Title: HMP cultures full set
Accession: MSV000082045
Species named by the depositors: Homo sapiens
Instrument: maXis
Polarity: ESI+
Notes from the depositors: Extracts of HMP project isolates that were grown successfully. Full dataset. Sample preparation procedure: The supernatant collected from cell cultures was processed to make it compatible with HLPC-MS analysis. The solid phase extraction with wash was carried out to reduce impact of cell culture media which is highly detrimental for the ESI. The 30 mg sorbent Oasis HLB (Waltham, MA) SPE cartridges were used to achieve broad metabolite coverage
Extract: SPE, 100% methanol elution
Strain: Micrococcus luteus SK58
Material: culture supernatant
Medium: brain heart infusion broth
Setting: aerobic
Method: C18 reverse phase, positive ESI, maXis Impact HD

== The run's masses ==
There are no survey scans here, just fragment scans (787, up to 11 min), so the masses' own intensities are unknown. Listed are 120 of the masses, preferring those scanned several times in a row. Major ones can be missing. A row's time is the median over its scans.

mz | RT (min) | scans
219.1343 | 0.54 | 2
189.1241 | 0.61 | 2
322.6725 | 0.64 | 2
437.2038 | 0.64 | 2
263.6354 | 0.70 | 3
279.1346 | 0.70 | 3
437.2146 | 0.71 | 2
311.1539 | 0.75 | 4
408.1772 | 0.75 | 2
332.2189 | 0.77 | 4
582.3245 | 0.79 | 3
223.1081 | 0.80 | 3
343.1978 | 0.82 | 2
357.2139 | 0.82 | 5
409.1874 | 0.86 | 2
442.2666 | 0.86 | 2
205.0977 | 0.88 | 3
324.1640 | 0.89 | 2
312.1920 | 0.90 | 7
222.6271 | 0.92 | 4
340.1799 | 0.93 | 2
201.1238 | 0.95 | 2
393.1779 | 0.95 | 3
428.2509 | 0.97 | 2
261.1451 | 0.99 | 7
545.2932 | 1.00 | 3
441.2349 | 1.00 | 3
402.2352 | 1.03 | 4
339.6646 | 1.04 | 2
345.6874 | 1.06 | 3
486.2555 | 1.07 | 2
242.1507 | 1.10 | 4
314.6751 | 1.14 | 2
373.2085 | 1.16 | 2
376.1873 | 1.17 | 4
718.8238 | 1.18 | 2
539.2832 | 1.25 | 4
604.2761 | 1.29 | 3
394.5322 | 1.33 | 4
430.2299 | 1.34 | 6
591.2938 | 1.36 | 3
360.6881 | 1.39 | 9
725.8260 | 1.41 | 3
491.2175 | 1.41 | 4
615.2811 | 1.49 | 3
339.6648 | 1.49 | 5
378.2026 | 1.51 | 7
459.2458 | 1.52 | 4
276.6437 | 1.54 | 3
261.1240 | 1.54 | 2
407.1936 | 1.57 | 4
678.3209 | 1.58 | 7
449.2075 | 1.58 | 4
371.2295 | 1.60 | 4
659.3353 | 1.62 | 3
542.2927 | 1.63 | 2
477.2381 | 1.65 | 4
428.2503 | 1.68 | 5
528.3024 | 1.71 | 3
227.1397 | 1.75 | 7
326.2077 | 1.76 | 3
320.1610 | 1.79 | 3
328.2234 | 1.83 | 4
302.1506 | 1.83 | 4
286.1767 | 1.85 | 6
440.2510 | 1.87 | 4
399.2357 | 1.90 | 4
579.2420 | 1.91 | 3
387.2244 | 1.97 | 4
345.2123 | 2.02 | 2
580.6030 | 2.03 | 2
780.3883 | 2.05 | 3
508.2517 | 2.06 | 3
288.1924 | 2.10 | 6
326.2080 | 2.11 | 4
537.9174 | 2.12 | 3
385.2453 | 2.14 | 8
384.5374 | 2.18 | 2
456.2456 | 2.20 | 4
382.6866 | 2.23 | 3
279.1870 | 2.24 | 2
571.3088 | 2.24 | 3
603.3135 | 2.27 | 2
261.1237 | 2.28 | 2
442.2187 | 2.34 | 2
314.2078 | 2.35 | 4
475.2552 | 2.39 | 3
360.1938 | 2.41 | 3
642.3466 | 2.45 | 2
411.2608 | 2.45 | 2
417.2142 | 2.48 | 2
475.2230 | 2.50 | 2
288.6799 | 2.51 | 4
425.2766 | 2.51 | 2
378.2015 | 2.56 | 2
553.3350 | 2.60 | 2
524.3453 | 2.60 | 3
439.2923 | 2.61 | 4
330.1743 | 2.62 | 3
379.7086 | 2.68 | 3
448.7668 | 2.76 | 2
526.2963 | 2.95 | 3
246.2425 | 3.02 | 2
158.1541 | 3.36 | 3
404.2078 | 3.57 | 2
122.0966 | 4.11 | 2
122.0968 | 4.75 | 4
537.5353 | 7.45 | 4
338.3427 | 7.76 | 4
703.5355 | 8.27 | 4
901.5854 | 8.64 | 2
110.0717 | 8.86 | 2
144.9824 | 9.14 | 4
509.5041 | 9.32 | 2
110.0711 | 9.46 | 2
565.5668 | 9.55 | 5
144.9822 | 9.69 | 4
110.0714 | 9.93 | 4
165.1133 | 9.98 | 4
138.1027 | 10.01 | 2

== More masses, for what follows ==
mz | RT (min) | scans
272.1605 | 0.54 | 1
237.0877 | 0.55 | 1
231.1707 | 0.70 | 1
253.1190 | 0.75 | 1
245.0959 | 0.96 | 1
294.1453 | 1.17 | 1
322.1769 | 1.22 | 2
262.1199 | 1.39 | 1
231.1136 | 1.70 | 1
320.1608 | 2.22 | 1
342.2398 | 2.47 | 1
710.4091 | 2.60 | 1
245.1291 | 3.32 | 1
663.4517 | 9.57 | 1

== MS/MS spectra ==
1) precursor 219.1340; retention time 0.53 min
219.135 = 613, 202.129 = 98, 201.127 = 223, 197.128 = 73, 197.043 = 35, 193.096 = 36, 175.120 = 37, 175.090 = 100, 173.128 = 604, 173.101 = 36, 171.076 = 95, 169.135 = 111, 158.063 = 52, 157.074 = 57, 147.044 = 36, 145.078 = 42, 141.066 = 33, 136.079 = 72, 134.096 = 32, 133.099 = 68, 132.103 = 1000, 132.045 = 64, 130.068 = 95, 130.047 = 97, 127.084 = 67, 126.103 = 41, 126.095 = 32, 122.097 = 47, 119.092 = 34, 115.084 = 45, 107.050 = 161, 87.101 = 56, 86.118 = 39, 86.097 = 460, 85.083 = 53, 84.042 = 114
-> Tentatively Serylleucine, CC(C)CC(NC(=O)C(N)CO)C(=O)O or a related isomer (C9H18N2O4, [M+H]+). Class: Carboxylic acids and derivatives.

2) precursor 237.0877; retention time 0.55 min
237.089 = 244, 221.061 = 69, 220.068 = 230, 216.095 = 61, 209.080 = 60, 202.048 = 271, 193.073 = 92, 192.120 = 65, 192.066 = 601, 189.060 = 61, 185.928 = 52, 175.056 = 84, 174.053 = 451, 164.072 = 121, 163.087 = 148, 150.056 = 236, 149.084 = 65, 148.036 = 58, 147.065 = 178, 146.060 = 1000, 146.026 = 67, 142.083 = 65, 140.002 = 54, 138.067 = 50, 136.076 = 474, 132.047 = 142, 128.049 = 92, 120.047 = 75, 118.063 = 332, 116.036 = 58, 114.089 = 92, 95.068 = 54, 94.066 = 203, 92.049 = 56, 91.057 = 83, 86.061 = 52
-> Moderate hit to Formylkynurenine, C(=O)Nc1ccccc1C(=O)CC(N)C(=O)O; C11H12N2O4 as [M+H]+. The formula is firmer than the structure.

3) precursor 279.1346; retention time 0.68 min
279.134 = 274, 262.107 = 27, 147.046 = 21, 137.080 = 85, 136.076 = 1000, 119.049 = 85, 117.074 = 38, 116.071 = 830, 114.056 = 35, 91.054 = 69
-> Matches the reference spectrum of tyrosyl-proline. Formula C14H18N2O4, ion [M+H]+, structure NC(Cc1ccc(O)cc1)C(=O)N1CCCC1C(=O)O.

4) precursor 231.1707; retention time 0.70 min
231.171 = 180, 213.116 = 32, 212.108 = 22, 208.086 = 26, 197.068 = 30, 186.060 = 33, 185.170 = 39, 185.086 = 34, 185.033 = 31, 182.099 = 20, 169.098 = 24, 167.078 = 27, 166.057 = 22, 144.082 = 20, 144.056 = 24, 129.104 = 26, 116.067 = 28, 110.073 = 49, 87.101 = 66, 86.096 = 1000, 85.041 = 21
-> [M+H]+ of C11H22N2O3; probably ValylIsoleucine, CCC(C)C(NC(=O)C(N)C(C)C)C(=O)O or a near isomer. Class: Carboxylic acids and derivatives. A better scan would help confirm this.

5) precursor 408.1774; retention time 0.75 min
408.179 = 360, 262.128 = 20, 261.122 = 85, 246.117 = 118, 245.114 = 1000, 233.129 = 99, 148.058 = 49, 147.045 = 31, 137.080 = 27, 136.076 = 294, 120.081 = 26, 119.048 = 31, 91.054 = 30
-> [M+H]+ of C19H25N3O7; probably Tyr-Pro-Glu, NC(Cc1ccc(O)cc1)C(=O)N1CCCC1C(=O)NC(CCC(=O)O)C(=O)O or a near isomer.

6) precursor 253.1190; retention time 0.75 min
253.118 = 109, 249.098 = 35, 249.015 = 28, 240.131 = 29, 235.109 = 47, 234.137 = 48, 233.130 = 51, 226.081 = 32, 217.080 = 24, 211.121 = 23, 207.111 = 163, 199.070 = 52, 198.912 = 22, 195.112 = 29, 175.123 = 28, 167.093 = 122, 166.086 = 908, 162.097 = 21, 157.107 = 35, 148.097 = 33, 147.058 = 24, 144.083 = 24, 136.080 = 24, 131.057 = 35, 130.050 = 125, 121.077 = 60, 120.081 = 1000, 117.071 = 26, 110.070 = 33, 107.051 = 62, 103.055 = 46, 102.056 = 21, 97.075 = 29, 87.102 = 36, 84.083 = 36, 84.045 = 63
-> Tentatively Ser-phe, NC(CO)C(=O)NC(Cc1ccccc1)C(=O)O or a related isomer (C12H16N2O4, [M+H]+). Class: Carboxylic acids and derivatives.

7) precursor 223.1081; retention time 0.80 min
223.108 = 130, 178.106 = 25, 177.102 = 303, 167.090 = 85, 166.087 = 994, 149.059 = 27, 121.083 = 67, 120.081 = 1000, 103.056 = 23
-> Glycyl-L-phenylalanine, C11H14N2O3, [M+H]+, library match (level 2). SMILES NCC(=O)NC(Cc1ccccc1)C(=O)O

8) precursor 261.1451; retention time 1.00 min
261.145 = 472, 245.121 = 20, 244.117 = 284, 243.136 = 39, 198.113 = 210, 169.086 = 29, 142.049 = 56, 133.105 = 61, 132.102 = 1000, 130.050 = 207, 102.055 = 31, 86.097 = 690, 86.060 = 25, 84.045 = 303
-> [M+H]+ of gamma-Glutamylleucine (C11H20N2O5); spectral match. CC(C)CC(NC(=O)CCC(N)C(=O)O)C(=O)O A positional isomer or stereoisomer could give the same spectrum.

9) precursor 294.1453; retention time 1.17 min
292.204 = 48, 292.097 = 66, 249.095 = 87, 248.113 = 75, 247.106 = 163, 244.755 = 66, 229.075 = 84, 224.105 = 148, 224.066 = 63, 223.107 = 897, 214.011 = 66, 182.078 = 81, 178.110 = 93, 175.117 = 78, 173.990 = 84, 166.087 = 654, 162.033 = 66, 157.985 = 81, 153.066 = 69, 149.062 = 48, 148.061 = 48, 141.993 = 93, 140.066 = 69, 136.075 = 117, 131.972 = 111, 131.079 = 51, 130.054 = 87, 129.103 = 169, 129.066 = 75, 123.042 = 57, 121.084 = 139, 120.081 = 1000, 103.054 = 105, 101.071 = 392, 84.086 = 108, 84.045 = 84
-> Tentatively Ala-Gly-Phe, CC(N)C(=O)NCC(=O)NC(Cc1ccccc1)C(=O)O or a related isomer (C14H19N3O4, [M+H]+).

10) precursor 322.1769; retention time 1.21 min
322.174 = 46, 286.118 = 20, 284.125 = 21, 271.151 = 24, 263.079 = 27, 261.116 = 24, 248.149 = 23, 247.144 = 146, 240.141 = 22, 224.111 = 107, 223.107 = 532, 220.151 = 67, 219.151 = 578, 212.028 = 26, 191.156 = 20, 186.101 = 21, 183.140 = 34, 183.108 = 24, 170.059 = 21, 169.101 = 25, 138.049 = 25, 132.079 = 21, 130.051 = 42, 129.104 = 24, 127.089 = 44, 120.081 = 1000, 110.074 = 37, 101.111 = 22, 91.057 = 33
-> [M+H]+ of C16H23N3O4; probably Val-Phe-Gly, CC(C)C(N)C(=O)NC(Cc1ccccc1)C(=O)NCC(=O)O or a near isomer. Class: Polypeptides.

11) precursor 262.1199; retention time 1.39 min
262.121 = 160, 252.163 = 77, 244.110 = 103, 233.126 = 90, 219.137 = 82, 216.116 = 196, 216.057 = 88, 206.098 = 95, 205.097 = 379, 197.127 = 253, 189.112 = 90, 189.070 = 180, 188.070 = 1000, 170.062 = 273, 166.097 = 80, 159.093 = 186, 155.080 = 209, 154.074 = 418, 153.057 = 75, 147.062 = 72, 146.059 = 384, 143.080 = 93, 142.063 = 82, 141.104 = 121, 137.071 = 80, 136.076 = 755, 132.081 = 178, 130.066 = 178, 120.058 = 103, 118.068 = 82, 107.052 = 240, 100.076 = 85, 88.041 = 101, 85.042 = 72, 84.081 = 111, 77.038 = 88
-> Tentatively Glycyl-tryptophan, NCC(=O)NC(Cc1c[nH]c2ccccc12)C(=O)O or a related isomer (C13H15N3O3, [M+H]+).

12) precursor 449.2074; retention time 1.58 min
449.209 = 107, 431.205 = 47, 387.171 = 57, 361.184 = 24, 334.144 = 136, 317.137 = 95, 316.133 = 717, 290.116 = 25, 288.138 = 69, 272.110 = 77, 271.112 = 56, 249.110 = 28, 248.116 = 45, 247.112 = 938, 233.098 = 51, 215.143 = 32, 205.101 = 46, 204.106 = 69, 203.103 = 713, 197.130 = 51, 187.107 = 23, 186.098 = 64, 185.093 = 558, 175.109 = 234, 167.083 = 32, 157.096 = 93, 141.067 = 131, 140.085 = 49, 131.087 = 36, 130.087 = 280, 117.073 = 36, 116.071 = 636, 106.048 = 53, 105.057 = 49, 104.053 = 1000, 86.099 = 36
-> [M+H]+ of C18H32N4O7S; probably CSCCC(NC(=O)C(NC(=O)C(N)C(C)O)C(C)O)C(=O)N1CCCC1C(=O)O or a near isomer.

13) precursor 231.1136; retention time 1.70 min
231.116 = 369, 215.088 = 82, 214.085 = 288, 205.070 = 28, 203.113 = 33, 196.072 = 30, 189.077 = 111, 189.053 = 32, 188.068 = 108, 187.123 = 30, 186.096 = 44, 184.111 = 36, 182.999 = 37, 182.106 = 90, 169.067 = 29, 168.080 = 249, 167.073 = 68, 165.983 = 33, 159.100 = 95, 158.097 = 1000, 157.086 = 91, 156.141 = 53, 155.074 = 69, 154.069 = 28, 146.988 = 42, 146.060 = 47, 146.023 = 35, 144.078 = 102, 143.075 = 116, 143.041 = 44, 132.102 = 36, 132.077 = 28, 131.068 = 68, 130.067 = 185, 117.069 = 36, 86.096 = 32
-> [M+H]+ of C13H14N2O2, probably Tetrahydroharman-3-carboxylic acid, CC1NC(C(=O)O)Cc2c1[nH]c1ccccc21. Class: Harmala alkaloids. A better scan would help confirm this.
Possible structures for C13H14N2O2 [M+H]+ (probability): 0.79 Tetrahydroharman-3-carboxylic acid, CC1NC(C(=O)O)Cc2c1[nH]c1ccccc21 | 0.21 something else

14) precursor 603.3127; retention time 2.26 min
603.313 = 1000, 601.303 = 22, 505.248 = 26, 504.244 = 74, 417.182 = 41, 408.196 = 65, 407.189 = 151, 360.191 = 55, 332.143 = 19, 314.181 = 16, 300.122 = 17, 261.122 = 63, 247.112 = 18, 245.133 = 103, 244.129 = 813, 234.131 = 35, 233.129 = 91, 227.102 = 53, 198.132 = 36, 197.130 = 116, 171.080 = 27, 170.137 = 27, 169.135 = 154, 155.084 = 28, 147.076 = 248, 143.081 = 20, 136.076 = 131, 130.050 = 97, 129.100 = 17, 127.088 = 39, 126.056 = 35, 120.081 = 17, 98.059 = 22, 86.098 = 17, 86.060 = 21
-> [M+H]+ of C29H42N6O8; probably CC(C)C(N)C(=O)N1CCCC1C(=O)NC(Cc1ccc(O)cc1)C(=O)N1CCCC1C(=O)NC(CCC(N)=O)C(=O)O or a near isomer. Class: Polypeptides.

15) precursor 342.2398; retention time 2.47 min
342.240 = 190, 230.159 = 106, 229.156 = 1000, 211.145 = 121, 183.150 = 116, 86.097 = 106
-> [M+H]+, C17H31N3O4, CCC(C)C(N)C(=O)N1CCCC1C(=O)NC(C(=O)O)C(C)CC, diprotin A [level 2] Stereochemistry is not determined. Belongs to Organic acids and derivatives > Carboxylic acids and derivatives.

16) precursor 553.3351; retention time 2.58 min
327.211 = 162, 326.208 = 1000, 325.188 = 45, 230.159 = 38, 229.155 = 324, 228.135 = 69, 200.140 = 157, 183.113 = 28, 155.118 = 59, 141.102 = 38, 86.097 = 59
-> Tentatively CCC(C)C(NC(=O)C(N)CC(N)=O)C(=O)N1CCCC1C(=O)N1CCCC1C(=O)NC(CC(C)C)C(=O)O or a related isomer (C26H44N6O7, [M+H]+). Class: Polypeptides.

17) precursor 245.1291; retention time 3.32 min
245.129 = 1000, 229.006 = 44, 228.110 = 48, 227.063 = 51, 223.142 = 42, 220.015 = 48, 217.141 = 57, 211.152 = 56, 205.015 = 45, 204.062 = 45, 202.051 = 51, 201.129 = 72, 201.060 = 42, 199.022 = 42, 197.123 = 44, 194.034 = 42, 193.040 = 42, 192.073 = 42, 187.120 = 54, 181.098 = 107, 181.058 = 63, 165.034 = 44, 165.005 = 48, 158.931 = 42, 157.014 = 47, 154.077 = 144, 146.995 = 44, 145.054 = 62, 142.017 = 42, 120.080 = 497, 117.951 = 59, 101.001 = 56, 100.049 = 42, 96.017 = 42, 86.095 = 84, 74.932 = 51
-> Tentatively cyclo(L-Phe-D-Pro), O=C1NC(Cc2ccccc2)C(=O)N2CCCC12 or a related isomer (C14H16N2O2, [M+H]+).

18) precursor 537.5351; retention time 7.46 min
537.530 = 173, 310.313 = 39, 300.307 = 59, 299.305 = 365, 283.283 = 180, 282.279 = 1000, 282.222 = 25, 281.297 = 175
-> Tentatively N-[2-(hexadecanoylamino)ethyl]hexadecanamide, CCCCCCCCCCCCCCCC(=O)NCCNC(=O)CCCCCCCCCCCCCCC or a related isomer (C34H68N2O2, [M+H]+). Class: Fatty Acyls.

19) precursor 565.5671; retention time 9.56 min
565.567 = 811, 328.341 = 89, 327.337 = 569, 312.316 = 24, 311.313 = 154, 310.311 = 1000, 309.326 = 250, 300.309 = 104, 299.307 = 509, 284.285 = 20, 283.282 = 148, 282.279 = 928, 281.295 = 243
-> [M+H]+ of C36H72N2O2; probably N-[2-(hexadecanoylamino)ethyl]octadecanamide, CCCCCCCCCCCCCCCCCC(=O)NCCNC(=O)CCCCCCCCCCCCCCC or a near isomer. Class: Fatty Acyls.

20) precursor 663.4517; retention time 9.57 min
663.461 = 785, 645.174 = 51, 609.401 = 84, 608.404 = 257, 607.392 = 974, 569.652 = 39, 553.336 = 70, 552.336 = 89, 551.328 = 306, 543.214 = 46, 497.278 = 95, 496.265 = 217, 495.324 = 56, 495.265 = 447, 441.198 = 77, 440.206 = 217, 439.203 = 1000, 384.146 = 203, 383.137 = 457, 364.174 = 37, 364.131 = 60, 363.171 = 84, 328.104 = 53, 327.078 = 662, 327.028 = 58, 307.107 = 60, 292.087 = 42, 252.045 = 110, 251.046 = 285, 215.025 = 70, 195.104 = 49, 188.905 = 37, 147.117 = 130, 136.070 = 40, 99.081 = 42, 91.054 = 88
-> C42H63O4P, [M+H]+: Tris(2,4-di-tert-butylphenyl)phosphate or an isomer (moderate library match). CC(C)(C)c1ccc(OP(=O)(Oc2ccc(C(C)(C)C)cc2C(C)(C)C)Oc2ccc(C(C)(C)C)cc2C(C)(C)C)c(C(C)(C)C)c1. (Organic phosphoric acids and derivatives)

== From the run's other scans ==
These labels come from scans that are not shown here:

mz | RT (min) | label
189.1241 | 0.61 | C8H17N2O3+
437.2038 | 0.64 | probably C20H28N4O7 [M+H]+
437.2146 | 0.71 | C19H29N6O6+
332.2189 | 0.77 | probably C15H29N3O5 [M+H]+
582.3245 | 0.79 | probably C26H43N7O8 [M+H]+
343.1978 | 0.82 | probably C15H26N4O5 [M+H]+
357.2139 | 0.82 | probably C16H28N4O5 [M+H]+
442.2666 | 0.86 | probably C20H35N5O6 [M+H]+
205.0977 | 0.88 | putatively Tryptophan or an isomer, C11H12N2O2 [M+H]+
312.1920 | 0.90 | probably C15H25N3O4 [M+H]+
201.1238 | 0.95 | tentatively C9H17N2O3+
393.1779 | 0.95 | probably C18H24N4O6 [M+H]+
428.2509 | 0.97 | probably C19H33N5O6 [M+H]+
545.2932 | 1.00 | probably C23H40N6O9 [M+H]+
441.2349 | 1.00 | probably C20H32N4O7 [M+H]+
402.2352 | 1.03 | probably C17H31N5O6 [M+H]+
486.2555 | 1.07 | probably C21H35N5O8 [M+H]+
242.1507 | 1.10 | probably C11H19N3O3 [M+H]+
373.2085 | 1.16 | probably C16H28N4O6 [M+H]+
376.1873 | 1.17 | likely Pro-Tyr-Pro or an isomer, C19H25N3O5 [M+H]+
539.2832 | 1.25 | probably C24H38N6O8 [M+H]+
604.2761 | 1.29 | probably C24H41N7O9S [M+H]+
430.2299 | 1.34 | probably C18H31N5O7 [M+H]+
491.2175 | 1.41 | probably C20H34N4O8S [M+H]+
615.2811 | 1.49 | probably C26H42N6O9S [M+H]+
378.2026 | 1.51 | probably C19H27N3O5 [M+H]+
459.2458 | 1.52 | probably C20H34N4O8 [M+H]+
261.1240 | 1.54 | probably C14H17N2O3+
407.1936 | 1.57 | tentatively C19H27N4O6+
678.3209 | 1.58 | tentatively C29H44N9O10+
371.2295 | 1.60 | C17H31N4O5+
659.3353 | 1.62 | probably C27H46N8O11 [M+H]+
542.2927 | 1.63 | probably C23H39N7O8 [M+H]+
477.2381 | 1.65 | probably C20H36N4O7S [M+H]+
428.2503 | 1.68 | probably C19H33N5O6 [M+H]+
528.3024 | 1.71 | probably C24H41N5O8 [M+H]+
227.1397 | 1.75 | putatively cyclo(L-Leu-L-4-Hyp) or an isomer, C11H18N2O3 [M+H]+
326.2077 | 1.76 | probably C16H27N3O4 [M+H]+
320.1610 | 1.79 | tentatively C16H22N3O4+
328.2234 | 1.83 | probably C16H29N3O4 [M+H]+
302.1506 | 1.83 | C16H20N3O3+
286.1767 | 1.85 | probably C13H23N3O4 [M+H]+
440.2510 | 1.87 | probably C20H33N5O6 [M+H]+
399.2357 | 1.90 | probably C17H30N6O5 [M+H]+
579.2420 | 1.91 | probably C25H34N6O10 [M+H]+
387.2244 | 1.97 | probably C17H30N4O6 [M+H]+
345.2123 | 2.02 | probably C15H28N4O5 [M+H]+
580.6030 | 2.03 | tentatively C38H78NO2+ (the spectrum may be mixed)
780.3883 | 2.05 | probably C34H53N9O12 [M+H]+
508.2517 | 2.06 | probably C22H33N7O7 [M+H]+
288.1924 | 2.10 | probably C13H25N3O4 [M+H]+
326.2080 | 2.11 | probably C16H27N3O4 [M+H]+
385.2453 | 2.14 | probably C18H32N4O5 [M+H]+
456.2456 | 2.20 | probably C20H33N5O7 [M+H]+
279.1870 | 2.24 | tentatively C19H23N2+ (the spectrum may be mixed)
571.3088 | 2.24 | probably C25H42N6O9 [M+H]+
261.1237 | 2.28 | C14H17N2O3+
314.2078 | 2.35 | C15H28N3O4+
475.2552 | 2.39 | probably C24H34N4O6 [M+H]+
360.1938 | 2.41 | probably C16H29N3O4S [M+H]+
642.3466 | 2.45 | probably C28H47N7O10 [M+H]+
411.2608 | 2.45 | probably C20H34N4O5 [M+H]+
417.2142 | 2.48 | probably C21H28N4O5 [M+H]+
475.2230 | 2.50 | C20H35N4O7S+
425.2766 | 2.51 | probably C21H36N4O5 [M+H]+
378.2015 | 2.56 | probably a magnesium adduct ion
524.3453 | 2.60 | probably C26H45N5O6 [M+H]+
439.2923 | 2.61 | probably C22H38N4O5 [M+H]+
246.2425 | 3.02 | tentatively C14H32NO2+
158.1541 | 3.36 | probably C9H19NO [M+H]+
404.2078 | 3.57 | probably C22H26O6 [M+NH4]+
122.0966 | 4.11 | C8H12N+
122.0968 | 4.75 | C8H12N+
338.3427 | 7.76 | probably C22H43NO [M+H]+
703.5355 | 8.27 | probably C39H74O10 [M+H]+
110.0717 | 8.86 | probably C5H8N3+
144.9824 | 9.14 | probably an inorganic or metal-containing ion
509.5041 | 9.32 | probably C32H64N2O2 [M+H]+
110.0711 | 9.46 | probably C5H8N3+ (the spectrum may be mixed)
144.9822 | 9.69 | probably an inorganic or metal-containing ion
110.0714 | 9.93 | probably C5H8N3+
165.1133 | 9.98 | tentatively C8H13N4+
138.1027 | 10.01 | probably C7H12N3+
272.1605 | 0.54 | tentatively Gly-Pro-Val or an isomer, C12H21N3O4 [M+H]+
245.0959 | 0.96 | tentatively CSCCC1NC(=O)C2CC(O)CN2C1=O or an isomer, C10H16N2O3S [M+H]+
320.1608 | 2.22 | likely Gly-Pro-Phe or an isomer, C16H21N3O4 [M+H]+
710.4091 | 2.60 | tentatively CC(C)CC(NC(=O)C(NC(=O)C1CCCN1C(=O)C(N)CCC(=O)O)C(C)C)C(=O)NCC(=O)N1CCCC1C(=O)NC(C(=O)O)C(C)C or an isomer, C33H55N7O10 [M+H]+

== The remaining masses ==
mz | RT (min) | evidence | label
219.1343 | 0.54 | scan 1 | tentatively Serylleucine or an isomer, C9H18N2O4 [M+H]+
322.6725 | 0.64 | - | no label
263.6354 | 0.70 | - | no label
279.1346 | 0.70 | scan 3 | putatively tyrosyl-proline, C14H18N2O4 [M+H]+
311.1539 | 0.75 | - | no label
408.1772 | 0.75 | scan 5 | likely Tyr-Pro-Glu or an isomer, C19H25N3O7 [M+H]+
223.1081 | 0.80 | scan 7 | putatively Glycyl-L-phenylalanine, C11H14N2O3 [M+H]+
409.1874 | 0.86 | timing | probably [2M+H]+ of the molecule that gives 205.0977 (putatively Tryptophan or an isomer)
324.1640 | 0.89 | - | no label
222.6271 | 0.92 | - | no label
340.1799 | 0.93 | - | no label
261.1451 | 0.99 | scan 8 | putatively gamma-Glutamylleucine or an isomer, C11H20N2O5 [M+H]+
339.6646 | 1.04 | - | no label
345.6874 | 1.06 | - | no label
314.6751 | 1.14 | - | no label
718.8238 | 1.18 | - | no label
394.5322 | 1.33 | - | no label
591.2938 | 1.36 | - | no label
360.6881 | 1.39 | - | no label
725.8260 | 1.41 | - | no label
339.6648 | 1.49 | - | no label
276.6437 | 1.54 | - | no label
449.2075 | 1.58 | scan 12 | likely CSCCC(NC(=O)C(NC(=O)C(N)C(C)O)C(C)O)C(=O)N1CCCC1C(=O)O or an isomer, C18H32N4O7S [M+H]+
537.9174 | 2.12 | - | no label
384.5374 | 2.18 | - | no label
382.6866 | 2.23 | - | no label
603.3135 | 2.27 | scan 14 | likely CC(C)C(N)C(=O)N1CCCC1C(=O)NC(Cc1ccc(O)cc1)C(=O)N1CCCC1C(=O)NC(CCC(N)=O)C(=O)O or an isomer, C29H42N6O8 [M+H]+
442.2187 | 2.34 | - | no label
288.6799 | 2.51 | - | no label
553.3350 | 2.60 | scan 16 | tentatively CCC(C)C(NC(=O)C(N)CC(N)=O)C(=O)N1CCCC1C(=O)N1CCCC1C(=O)NC(CC(C)C)C(=O)O or an isomer, C26H44N6O7 [M+H]+
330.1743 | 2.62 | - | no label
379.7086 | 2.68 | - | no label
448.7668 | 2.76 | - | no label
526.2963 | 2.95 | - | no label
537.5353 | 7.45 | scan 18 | tentatively N-[2-(hexadecanoylamino)ethyl]hexadecanamide or an isomer, C34H68N2O2 [M+H]+, usually a lab contaminant
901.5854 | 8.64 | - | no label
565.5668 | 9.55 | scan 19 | likely N-[2-(hexadecanoylamino)ethyl]octadecanamide or an isomer, C36H72N2O2 [M+H]+, usually a lab contaminant
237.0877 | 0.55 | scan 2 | tentatively Formylkynurenine or an isomer, C11H12N2O4 [M+H]+
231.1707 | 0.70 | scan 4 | likely ValylIsoleucine or an isomer, C11H22N2O3 [M+H]+
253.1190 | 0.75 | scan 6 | tentatively Ser-phe or an isomer, C12H16N2O4 [M+H]+
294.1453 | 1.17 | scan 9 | tentatively Ala-Gly-Phe or an isomer, C14H19N3O4 [M+H]+
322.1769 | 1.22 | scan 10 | likely Val-Phe-Gly or an isomer, C16H23N3O4 [M+H]+
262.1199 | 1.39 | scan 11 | tentatively Glycyl-tryptophan or an isomer, C13H15N3O3 [M+H]+
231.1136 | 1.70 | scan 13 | likely Tetrahydroharman-3-carboxylic acid, C13H14N2O2 [M+H]+
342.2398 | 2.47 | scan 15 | putatively diprotin A or an isomer, C17H31N3O4 [M+H]+
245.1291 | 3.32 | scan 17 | tentatively cyclo(L-Phe-D-Pro) or an isomer, C14H16N2O2 [M+H]+
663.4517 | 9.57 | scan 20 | tentatively Tris(2,4-di-tert-butylphenyl)phosphate or an isomer, C42H63O4P [M+H]+, usually a lab contaminant

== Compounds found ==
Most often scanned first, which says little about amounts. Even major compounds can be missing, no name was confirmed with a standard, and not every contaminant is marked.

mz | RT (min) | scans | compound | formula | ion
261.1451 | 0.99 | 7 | putatively gamma-Glutamylleucine or an isomer | C11H20N2O5 | [M+H]+
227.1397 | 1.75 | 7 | putatively cyclo(L-Leu-L-4-Hyp) or an isomer | C11H18N2O3 | [M+H]+
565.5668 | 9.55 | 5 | likely N-[2-(hexadecanoylamino)ethyl]octadecanamide or an isomer, usually a lab contaminant | C36H72N2O2 | [M+H]+
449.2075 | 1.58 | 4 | likely CSCCC(NC(=O)C(NC(=O)C(N)C(C)O)C(C)O)C(=O)N1CCCC1C(=O)O or an isomer | C18H32N4O7S | [M+H]+
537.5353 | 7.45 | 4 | tentatively N-[2-(hexadecanoylamino)ethyl]hexadecanamide or an isomer, usually a lab contaminant | C34H68N2O2 | [M+H]+
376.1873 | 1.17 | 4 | likely Pro-Tyr-Pro or an isomer | C19H25N3O5 | [M+H]+
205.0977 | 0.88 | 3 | putatively Tryptophan or an isomer | C11H12N2O2 | [M+H]+
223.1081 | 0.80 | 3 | putatively Glycyl-L-phenylalanine | C11H14N2O3 | [M+H]+
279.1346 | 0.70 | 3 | putatively tyrosyl-proline | C14H18N2O4 | [M+H]+
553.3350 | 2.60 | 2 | tentatively CCC(C)C(NC(=O)C(N)CC(N)=O)C(=O)N1CCCC1C(=O)N1CCCC1C(=O)NC(CC(C)C)C(=O)O or an isomer | C26H44N6O7 | [M+H]+
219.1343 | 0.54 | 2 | tentatively Serylleucine or an isomer | C9H18N2O4 | [M+H]+
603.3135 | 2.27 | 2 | likely CC(C)C(N)C(=O)N1CCCC1C(=O)NC(Cc1ccc(O)cc1)C(=O)N1CCCC1C(=O)NC(CCC(N)=O)C(=O)O or an isomer | C29H42N6O8 | [M+H]+
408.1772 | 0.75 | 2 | likely Tyr-Pro-Glu or an isomer | C19H25N3O7 | [M+H]+
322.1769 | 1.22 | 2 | likely Val-Phe-Gly or an isomer | C16H23N3O4 | [M+H]+
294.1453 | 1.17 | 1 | tentatively Ala-Gly-Phe or an isomer | C14H19N3O4 | [M+H]+
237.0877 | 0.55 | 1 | tentatively Formylkynurenine or an isomer | C11H12N2O4 | [M+H]+
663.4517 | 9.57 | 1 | tentatively Tris(2,4-di-tert-butylphenyl)phosphate or an isomer, usually a lab contaminant | C42H63O4P | [M+H]+
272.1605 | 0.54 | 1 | tentatively Gly-Pro-Val or an isomer | C12H21N3O4 | [M+H]+
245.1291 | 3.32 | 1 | tentatively cyclo(L-Phe-D-Pro) or an isomer | C14H16N2O2 | [M+H]+
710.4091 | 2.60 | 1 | tentatively CC(C)CC(NC(=O)C(NC(=O)C1CCCN1C(=O)C(N)CCC(=O)O)C(C)C)C(=O)NCC(=O)N1CCCC1C(=O)NC(C(=O)O)C(C)C or an isomer | C33H55N7O10 | [M+H]+
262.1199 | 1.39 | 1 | tentatively Glycyl-tryptophan or an isomer | C13H15N3O3 | [M+H]+
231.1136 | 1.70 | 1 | likely Tetrahydroharman-3-carboxylic acid | C13H14N2O2 | [M+H]+
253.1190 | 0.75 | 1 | tentatively Ser-phe or an isomer | C12H16N2O4 | [M+H]+
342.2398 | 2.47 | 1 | putatively diprotin A or an isomer | C17H31N3O4 | [M+H]+
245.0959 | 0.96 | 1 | tentatively CSCCC1NC(=O)C2CC(O)CN2C1=O or an isomer | C10H16N2O3S | [M+H]+
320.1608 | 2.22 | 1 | likely Gly-Pro-Phe or an isomer | C16H21N3O4 | [M+H]+
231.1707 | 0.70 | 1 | likely ValylIsoleucine or an isomer | C11H22N2O3 | [M+H]+